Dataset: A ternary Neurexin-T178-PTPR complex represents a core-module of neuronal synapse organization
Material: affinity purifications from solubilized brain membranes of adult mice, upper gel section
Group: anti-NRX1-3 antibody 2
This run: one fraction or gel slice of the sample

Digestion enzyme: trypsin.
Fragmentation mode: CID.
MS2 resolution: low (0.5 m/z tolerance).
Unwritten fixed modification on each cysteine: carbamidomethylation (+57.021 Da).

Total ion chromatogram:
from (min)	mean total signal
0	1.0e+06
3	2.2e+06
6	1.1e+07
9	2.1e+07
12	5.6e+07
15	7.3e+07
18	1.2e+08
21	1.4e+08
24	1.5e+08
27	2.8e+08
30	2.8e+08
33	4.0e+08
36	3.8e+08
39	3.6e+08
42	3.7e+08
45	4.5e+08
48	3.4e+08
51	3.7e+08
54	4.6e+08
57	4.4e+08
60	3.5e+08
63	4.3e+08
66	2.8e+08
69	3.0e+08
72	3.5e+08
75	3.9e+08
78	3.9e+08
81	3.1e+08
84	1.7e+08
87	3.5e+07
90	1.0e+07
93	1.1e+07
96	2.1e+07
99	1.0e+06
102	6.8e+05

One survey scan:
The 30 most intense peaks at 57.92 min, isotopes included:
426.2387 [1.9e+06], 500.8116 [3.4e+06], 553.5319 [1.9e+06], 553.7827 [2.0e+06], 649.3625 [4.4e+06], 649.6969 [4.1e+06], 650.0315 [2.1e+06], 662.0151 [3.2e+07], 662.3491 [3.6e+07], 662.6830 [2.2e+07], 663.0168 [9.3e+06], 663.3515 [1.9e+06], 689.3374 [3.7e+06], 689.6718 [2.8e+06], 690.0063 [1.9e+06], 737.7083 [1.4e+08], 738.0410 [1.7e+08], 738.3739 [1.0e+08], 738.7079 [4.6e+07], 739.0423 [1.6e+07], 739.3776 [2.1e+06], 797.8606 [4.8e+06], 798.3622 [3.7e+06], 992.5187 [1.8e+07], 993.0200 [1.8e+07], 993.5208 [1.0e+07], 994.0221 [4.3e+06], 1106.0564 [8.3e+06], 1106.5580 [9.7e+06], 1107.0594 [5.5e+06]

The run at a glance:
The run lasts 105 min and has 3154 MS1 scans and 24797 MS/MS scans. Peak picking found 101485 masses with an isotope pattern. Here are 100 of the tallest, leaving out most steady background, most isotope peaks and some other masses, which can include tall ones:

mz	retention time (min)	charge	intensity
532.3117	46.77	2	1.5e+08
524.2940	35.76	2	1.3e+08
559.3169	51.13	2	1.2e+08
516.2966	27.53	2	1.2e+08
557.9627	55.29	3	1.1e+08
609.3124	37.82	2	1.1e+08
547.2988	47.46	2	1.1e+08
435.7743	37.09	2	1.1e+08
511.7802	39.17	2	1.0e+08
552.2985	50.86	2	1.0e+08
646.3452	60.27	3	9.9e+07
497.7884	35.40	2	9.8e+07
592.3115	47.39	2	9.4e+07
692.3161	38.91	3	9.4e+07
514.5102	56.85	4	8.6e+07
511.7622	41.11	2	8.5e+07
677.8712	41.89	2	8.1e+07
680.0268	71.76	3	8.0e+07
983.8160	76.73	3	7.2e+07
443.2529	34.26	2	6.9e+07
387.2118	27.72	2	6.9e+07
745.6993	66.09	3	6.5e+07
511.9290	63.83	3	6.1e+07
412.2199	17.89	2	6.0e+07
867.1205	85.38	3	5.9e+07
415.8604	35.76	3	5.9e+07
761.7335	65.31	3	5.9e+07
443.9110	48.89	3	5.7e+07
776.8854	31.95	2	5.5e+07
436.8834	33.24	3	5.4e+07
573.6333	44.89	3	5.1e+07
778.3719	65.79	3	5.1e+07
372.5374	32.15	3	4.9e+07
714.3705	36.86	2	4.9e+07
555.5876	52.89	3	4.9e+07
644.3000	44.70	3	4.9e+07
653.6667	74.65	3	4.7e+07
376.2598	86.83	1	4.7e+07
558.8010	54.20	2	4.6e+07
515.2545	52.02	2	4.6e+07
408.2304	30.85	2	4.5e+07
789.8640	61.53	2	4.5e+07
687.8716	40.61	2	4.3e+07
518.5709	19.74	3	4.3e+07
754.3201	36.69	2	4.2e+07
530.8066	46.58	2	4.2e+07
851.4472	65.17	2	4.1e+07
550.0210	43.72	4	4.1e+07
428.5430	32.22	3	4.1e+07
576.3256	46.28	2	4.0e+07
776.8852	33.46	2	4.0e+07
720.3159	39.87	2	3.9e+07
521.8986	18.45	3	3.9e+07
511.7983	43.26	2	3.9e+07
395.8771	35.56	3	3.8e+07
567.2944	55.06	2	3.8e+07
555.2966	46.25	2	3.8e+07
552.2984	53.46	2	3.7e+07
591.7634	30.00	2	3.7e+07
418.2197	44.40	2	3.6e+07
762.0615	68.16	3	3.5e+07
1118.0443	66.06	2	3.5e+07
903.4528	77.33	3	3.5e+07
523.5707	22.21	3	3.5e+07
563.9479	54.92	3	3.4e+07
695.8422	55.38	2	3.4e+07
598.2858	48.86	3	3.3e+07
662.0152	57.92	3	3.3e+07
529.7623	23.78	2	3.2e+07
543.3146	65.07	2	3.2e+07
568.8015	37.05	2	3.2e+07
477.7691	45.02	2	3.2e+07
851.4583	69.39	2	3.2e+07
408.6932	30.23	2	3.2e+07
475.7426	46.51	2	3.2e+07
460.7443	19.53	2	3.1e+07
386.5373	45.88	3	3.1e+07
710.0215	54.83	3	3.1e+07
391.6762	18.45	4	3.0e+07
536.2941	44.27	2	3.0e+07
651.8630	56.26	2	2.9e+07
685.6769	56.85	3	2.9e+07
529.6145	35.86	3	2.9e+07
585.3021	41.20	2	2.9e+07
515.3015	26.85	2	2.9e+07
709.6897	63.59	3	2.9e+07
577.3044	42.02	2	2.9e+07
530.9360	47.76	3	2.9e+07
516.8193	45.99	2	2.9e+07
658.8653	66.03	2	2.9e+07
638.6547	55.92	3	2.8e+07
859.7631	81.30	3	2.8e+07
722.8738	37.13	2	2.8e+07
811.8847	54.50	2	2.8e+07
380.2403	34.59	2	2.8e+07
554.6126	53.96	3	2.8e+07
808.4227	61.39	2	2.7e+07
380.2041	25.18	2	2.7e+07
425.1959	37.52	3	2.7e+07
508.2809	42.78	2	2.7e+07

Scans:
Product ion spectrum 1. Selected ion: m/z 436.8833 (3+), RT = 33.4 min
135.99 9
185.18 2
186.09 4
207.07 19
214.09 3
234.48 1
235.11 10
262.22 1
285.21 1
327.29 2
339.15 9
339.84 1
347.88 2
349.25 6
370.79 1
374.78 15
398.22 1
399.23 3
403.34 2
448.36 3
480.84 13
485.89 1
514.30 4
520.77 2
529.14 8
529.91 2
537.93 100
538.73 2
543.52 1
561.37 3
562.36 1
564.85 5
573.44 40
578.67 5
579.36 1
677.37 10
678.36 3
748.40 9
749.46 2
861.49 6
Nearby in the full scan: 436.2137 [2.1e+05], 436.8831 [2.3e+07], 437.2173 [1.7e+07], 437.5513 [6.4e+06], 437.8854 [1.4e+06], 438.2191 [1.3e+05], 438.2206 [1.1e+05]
First choice: YANVIAYDHSR - 0.99
Protein: Receptor-type tyrosine-protein phosphatase delta (Ptprd, Q64487) (or a close relative)
Peak labels:
- imm(Y), 135.99
- a2, 207.07
- b2, 235.11
- y2, 262.22
- y5++, 339.15
- b3, 349.25
- y6++, 374.78
- y3, 399.23
- b4, 448.36
- y8++, 480.84
- y4, 514.30
- y9++, 537.93
- b5, 561.37
- b5 M+1, 562.36
- y10++, 573.44
- y5, 677.37
- y5 M+1, 678.36
- y6, 748.40
- y6 M+1, 749.46
- y7, 861.49

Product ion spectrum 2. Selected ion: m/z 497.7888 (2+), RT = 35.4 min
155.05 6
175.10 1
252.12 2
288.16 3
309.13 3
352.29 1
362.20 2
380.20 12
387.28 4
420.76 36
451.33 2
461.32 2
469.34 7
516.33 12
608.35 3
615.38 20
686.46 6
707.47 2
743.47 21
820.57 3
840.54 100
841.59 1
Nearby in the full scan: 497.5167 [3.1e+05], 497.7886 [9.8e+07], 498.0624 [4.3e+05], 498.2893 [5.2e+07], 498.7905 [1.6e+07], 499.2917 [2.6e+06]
First choice: GPPGAVEVIR - 0.99
Protein: Neurexin-2 (Nrxn2, E9Q7X7)
Peak labels:
- b2, 155.05
- y1, 175.10
- b3, 252.12
- y2, 288.16
- b4, 309.13
- b5-H2O, 362.20
- b5, 380.20
- y3, 387.28
- y8++, 420.76
- a6, 451.33
- b6-H2O, 461.32
- y9++, 469.34
- y4, 516.33
- b7, 608.35
- y5, 615.38
- y6, 686.46
- b8, 707.47
- y7, 743.47
- b9, 820.57
- y8, 840.54
- y8 M+1, 841.59

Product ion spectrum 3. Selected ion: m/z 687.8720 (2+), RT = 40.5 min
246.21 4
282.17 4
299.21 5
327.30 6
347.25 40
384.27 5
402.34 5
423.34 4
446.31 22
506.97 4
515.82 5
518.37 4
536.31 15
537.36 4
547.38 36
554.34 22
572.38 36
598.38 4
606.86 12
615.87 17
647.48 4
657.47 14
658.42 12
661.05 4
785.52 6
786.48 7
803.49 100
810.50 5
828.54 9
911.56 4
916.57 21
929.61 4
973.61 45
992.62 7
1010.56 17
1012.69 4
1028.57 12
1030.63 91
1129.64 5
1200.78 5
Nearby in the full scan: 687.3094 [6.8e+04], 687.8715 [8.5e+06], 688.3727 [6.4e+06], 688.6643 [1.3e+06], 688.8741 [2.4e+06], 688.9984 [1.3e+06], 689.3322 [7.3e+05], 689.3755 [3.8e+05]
First choice: GSSLGGLQQTVTAR - 0.99
Protein: Receptor-type tyrosine-protein phosphatase S (Ptprs, B0V2N1)
Peak labels:
- y2, 246.21
- b4-H2O, 327.30
- y3, 347.25
- b5-H2O, 384.27
- y4, 446.31
- y10-H2O++, 506.97
- y10++, 515.82
- y5, 547.38
- b7-H2O, 554.34
- b7, 572.38
- y12-H2O++, 606.86
- y12++, 615.87
- y6-H2O, 657.47
- y7-H2O, 785.52
- y7-NH3, 786.48
- y7, 803.49
- b9-H2O, 810.50
- b9, 828.54
- b10-H2O, 911.56
- y8, 916.57
- b10, 929.61
- y9, 973.61
- b11-H2O, 1010.56
- y10-H2O, 1012.69
- b11, 1028.57
- y10, 1030.63
- b12, 1129.64
- b13, 1200.78

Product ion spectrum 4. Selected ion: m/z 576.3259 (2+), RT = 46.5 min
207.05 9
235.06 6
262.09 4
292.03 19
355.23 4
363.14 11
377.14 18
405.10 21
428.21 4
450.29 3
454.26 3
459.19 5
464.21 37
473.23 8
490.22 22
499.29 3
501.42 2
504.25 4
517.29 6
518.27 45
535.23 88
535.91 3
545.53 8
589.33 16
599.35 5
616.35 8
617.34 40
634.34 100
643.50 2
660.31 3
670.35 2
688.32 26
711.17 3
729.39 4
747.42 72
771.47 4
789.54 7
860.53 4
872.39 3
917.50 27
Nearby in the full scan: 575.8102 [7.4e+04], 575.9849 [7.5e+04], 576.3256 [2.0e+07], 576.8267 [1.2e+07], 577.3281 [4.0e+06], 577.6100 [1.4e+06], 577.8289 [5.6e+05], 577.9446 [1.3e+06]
First choice: AYGLLVATTSR - 0.99
Protein: Neurexin-3 (Nrxn3, Q6P9K9)
Peak labels:
- a2, 207.05
- b2, 235.06
- y2, 262.09
- b3, 292.03
- y3, 363.14
- a4, 377.14
- b4, 405.10
- y9++, 459.19
- y4, 464.21
- a5, 490.22
- y5-H2O, 517.29
- b5, 518.27
- y5, 535.23
- a6, 589.33
- b6-H2O, 599.35
- y6-H2O, 616.35
- b6, 617.34
- y6, 634.34
- b7-H2O, 670.35
- b7, 688.32
- y7-H2O, 729.39
- y7, 747.42
- b8-H2O, 771.47
- b8, 789.54
- y8, 860.53
- b9-H2O, 872.39
- y9, 917.50

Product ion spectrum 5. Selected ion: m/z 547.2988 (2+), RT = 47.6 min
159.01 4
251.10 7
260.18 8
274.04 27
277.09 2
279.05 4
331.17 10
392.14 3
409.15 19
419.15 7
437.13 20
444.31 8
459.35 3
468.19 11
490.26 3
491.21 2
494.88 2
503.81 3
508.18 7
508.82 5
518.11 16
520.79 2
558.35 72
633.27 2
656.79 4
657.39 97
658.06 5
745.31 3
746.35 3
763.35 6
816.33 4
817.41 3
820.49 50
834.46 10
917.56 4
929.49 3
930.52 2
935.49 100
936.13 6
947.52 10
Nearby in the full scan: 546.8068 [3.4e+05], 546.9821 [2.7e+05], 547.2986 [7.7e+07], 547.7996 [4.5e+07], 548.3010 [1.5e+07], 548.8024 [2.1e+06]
First choice: SADYVNLALK - 0.99
Protein: Neurexin-1 (Nrxn1, Q9CS84) (or a close relative)
Peak labels:
- b2, 159.01
- y2, 260.18
- b3, 274.04
- y3, 331.17
- a4, 409.15
- b4-H2O, 419.15
- b4, 437.13
- y4, 444.31
- y8++, 468.19
- y9++, 503.81
- a5, 508.18
- b5-H2O, 518.11
- y5, 558.35
- b6-NH3, 633.27
- y6, 657.39
- b7-H2O, 745.31
- b7, 763.35
- b8-H2O, 816.33
- y7, 820.49
- b8, 834.46
- y8-H2O, 917.56
- b9-H2O, 929.49
- y8, 935.49
- b9, 947.52

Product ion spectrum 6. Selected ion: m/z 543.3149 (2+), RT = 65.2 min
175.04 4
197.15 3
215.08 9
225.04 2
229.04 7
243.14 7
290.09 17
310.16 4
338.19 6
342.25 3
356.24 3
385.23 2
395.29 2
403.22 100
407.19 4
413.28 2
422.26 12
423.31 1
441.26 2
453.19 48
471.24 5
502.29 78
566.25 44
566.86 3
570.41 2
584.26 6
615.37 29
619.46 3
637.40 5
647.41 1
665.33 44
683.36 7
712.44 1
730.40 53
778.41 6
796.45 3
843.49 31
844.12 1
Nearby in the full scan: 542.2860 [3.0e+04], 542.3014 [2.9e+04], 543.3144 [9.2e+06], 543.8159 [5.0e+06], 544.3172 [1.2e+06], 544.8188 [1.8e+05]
First choice: EIIDLVLDR - 0.99
Protein: Tubulin alpha-1A chain (Tuba1a, P68369) (or a close relative)
Peak labels:
- y1, 175.04
- a2, 215.08
- b2-H2O, 225.04
- b2, 243.14
- y2, 290.09
- b3-H2O, 338.19
- b3, 356.24
- y3-H2O, 385.23
- y3, 403.22
- y7-H2O++, 413.28
- y7++, 422.26
- b4-H2O, 453.19
- b4, 471.24
- y4, 502.29
- b5-H2O, 566.25
- b5, 584.26
- y5, 615.37
- b6-H2O, 665.33
- b6, 683.36
- y6, 730.40
- b7-H2O, 778.41
- b7, 796.45
- y7, 843.49

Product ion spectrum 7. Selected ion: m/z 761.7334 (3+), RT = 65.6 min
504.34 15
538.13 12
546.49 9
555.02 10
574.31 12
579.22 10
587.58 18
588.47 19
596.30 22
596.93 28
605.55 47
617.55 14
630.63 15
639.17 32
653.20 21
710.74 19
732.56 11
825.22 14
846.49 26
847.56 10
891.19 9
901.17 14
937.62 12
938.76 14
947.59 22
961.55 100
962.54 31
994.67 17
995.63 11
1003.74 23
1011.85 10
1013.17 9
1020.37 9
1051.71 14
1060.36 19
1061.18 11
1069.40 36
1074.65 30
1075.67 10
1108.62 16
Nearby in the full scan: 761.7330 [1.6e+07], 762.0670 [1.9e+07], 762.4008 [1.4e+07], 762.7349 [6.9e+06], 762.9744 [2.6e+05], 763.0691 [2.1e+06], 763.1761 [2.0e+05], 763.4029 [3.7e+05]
First choice: IITHPNFNGNTLDNDIMLIK - 0.99
Protein: Trypsin (P00761, Sus scrofa), a common contaminant
Peak labels:
- y4, 504.34
- b10++, 555.02
- y10++, 588.47
- b11-H2O++, 596.30
- b11++, 605.55
- y5, 617.55
- y6, 732.56
- y7, 846.49
- y7 M+1, 847.56
- b8, 937.62
- y8, 961.55
- y8 M+1, 962.54
- b9, 994.67
- b9 M+1, 995.63
- b18-H2O++, 1003.74
- b19++, 1069.40
- y9, 1074.65
- y9 M+1, 1075.67
- b10, 1108.62

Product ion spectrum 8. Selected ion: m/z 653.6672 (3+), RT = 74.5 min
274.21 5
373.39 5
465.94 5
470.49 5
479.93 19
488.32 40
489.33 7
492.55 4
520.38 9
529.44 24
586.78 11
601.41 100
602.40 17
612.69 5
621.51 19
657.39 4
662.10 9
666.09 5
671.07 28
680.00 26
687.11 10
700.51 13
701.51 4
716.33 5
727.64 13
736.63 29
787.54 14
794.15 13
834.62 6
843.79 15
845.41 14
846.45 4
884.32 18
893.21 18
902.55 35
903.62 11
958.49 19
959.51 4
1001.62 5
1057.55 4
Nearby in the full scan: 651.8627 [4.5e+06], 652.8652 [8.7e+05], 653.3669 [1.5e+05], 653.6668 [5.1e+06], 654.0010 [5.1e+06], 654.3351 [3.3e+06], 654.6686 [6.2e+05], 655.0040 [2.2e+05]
First choice: GHYTEGAELVDSVLDVVR - 0.99
Protein: Tubulin beta-2A chain (Tubb2a, Q7TMM9) (or a close relative)
Peak labels:
- y2, 274.21
- y3, 373.39
- b9++, 479.93
- y4, 488.32
- y4 M+1, 489.33
- y9-H2O++, 492.55
- b10-H2O++, 520.38
- b10++, 529.44
- b11++, 586.78
- y5, 601.41
- y5 M+1, 602.40
- b12-H2O++, 621.51
- b13-H2O++, 671.07
- b13++, 680.00
- y6, 700.51
- y6 M+1, 701.51
- b7, 716.33
- b14-H2O++, 727.64
- b14++, 736.63
- y7, 787.54
- b15++, 794.15
- b16-H2O++, 834.62
- b16++, 843.79
- b8, 845.41
- b8 M+1, 846.45
- b17++, 893.21
- y8, 902.55
- y8 M+1, 903.62
- b9, 958.49
- b9 M+1, 959.51
- y9, 1001.62
- b10, 1057.55

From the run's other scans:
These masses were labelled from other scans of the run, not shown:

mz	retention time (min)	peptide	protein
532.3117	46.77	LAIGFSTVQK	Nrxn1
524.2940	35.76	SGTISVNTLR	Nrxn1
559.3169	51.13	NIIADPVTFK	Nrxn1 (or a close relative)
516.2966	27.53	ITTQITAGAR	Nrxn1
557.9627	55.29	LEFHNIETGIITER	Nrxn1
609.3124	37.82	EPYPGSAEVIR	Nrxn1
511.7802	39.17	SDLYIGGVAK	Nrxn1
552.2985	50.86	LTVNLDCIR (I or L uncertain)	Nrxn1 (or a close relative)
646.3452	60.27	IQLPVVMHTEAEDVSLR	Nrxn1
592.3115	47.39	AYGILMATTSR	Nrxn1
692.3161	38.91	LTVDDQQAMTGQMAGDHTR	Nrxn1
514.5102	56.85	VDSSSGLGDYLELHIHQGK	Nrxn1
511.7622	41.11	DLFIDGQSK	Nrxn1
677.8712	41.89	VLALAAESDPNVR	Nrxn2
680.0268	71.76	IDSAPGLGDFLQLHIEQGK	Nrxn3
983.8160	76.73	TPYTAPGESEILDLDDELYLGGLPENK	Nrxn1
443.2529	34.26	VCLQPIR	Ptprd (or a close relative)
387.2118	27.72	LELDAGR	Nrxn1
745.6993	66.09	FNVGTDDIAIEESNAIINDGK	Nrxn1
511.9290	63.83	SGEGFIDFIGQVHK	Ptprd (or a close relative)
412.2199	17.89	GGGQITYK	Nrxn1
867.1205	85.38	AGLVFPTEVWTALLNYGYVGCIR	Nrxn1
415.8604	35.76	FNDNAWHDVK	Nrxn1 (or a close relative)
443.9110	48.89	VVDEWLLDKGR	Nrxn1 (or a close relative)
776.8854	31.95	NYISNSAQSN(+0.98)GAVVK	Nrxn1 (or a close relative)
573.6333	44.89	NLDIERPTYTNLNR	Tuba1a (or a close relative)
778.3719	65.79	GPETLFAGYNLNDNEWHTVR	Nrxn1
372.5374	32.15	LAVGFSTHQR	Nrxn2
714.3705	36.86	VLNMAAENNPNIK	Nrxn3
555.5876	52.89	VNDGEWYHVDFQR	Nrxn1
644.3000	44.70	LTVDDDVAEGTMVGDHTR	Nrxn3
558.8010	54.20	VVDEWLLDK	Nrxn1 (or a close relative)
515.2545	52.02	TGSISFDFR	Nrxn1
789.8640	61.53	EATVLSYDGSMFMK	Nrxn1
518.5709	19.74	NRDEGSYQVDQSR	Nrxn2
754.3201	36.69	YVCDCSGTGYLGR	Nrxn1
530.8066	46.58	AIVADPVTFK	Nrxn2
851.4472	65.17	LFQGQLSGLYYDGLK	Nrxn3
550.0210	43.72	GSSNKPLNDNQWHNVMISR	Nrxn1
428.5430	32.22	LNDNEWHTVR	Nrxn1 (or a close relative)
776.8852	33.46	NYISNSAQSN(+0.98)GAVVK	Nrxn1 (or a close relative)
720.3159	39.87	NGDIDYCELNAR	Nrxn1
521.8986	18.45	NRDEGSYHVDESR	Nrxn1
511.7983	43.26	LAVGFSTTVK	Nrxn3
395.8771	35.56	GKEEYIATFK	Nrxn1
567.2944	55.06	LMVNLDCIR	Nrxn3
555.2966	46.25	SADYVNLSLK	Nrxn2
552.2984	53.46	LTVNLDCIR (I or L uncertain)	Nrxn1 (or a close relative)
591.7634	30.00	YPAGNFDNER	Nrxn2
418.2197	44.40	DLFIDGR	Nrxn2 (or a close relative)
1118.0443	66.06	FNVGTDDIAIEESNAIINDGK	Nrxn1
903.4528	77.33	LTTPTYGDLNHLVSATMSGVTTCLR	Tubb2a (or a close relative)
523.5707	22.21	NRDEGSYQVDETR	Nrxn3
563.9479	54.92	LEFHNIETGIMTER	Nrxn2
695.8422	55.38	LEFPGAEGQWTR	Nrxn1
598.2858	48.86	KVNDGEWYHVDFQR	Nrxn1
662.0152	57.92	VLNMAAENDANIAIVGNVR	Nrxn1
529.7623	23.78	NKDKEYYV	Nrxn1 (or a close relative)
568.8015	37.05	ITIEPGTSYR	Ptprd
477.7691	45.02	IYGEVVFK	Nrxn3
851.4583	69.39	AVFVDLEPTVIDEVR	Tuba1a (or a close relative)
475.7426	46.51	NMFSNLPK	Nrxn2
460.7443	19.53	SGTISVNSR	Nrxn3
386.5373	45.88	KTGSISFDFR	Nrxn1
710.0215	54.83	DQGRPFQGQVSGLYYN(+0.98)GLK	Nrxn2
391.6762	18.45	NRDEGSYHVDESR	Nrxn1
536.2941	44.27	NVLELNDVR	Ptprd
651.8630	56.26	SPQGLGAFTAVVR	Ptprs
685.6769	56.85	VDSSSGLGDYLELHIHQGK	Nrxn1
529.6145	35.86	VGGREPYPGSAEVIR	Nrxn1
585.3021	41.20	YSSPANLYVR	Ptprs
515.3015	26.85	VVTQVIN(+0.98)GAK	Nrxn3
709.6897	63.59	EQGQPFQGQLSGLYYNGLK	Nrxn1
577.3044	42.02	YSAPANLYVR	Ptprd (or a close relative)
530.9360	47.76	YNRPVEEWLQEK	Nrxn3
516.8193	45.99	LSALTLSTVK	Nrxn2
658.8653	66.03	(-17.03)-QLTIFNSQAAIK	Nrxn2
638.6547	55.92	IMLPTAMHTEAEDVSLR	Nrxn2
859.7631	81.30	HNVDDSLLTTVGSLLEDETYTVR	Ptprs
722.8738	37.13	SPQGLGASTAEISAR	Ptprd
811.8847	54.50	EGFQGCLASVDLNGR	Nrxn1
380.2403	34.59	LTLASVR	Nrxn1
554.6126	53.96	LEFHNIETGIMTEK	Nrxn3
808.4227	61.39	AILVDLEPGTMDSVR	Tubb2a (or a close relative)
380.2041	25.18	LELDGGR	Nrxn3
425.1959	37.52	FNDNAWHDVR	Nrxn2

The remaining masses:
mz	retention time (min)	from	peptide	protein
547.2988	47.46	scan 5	SADYVNLALK	Nrxn1 (or a close relative)
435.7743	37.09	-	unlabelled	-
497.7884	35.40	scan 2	GPPGAVEVIR	Nrxn2
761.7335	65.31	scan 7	IITHPNFNGNTLDNDIMLIK	Trypsin (P00761) of Sus scrofa, a contaminant
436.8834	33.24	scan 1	YANVIAYDHSR	Ptprd (or a close relative)
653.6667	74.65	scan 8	GHYTEGAELVDSVLDVVR	Tubb2a (or a close relative)
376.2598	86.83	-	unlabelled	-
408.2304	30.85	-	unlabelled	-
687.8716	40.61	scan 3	GSSLGGLQQTVTAR	Ptprs
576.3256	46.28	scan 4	AYGLLVATTSR	Nrxn3
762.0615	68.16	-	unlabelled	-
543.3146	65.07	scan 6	EIIDLVLDR	Tuba1a (or a close relative)
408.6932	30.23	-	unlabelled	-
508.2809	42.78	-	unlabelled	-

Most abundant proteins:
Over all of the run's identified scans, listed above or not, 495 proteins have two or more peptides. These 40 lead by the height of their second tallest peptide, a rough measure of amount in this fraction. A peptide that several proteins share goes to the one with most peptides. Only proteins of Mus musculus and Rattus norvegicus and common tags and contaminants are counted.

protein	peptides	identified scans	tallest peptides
Trypsin (P00761, Sus scrofa), a common contaminant	20	163	1.5e+08 1.4e+08 1.3e+08
Neurexin-1 (Nrxn1, Q9CS84)	149	1512	1.5e+08 1.3e+08 1.2e+08
Neurexin-2 (Nrxn2, E9Q7X7)	106	518	9.8e+07 8.1e+07 4.9e+07
Receptor-type tyrosine-protein phosphatase delta (Ptprd, Q64487)	121	594	6.9e+07 6.1e+07 5.4e+07
Neurexin-3 (Nrxn3, Q6P9K9)	97	549	8.0e+07 4.9e+07 4.9e+07
Tubulin alpha-1A chain (Tuba1a, P68369) (or a close relative)	35	216	5.1e+07 4.2e+07 3.2e+07
Receptor-type tyrosine-protein phosphatase S (Ptprs, B0V2N1)	95	352	4.3e+07 3.6e+07 2.9e+07
Tubulin beta-2A chain (Tubb2a, Q7TMM9)	38	255	4.7e+07 3.5e+07 3.3e+07
Leucine-rich repeat transmembrane neuronal protein 1 (Lrrtm1, Q8K377)	19	57	1.7e+07 1.6e+07 1.6e+07
Calcium-activated potassium channel subunit alpha-1 (Kcnma1, Q08460)	61	126	1.5e+07 1.5e+07 1.4e+07
Sodium/potassium-transporting ATPase subunit alpha-3 (Atp1a3, Q6PIC6)	58	112	1.6e+07 1.3e+07 1.3e+07
Tubulin beta-4B chain (Tubb4b, P68372)	10	49	2.2e+07 1.2e+07 1.1e+07
AP-2 complex subunit beta (Ap2b1, Q9DBG3)	64	131	1.2e+07 1.1e+07 1.1e+07
Metal transporter CNNM2 (Cnnm2, Q3TWN3)	45	89	9.2e+06 8.6e+06 7.5e+06
WD repeat-containing protein 37 (Wdr37, Q8CBE3)	23	50	1.0e+07 8.5e+06 7.8e+06
AP-2 complex subunit alpha-1 (Ap2a1, P17426)	60	117	8.1e+06 8.1e+06 7.7e+06
Keratin, type II cytoskeletal 1 (KRT1, P04264, Homo sapiens), a common contaminant	32	54	8.5e+06 7.8e+06 7.1e+06
Tubulin alpha-4A chain (Tuba4a, P68368)	5	14	1.0e+07 7.7e+06 5.9e+06
Ubiquitin-ribosomal protein eS31 fusion protein (Rps27a, P62983) (or a close relative)	5	15	1.1e+07 7.6e+06 1.8e+06
RCG47633, isoform CRA_c (rCG_47633, A6HZH7, Rattus norvegicus)	5	11	1.3e+07 7.6e+06 2.9e+06
Nectin-1 (Nectin1, Q9JKF6)	27	70	1.6e+07 7.5e+06 6.3e+06
Unconventional myosin-Va (Myo5a, Q99104)	119	208	8.7e+06 7.4e+06 7.0e+06
Endoplasmic reticulum chaperone BiP (Hspa5, P20029)	42	60	6.9e+06 6.6e+06 5.0e+06
Alpha-adducin (Add1, Q9QYC0)	34	51	7.7e+06 6.4e+06 6.3e+06
Tubulin alpha-1B chain (Tuba1b, P05213) (or a close relative)	3	10	1.2e+07 6.3e+06 9.0e+05
Heat shock cognate 71 kDa protein (Hspa8, P63017)	35	54	6.1e+06 6.1e+06 5.8e+06
AP-2 complex subunit alpha-2 (Ap2a2, P17427)	37	76	6.1e+06 5.9e+06 5.0e+06
Tubulin beta-4A chain (Tubb4a, Q9D6F9)	6	15	8.8e+06 5.9e+06 3.9e+06
Reticulon-4 receptor-like 1 (Rtn4rl1, Q8K0S5)	14	22	6.7e+06 5.7e+06 3.0e+06
Tubulin beta-5 chain (Tubb5, P99024)	5	13	1.1e+07 5.7e+06 3.3e+06
Phosphofurin acidic cluster sorting protein 1 (Pacs1, Q8K212)	38	67	7.1e+06 5.3e+06 5.1e+06
Solute carrier organic anion transporter family member 3A1 (Slco3a1, Q8R3L5)	13	23	5.2e+06 5.1e+06 3.5e+06
Keratin, type I cytoskeletal 10 (KRT10, P13645, Homo sapiens), a common contaminant	27	45	5.0e+06 4.9e+06 3.8e+06
Trifunctional enzyme subunit alpha, mitochondrial (Hadha, Q8BMS1)	35	58	5.8e+06 4.8e+06 4.8e+06
Microtubule-associated protein 1A (Map1a, Q9QYR6)	96	149	5.9e+06 4.7e+06 4.4e+06
Tubulin beta-3 chain (Tubb3, Q9ERD7)	13	27	4.8e+06 4.7e+06 4.5e+06
Nectin-3 (Nectin3, Q9JLB9)	17	30	4.7e+06 4.6e+06 3.9e+06
Transient receptor potential cation channel subfamily V member 2 (Trpv2, Q9WTR1)	29	52	4.6e+06 4.3e+06 3.5e+06
FERM, ARHGEF and pleckstrin domain-containing protein 1 (Farp1, F8VPU2)	44	60	6.2e+06 4.1e+06 3.4e+06
Excitatory amino acid transporter 1 (Slc1a3, P56564)	11	23	4.8e+06 4.1e+06 3.9e+06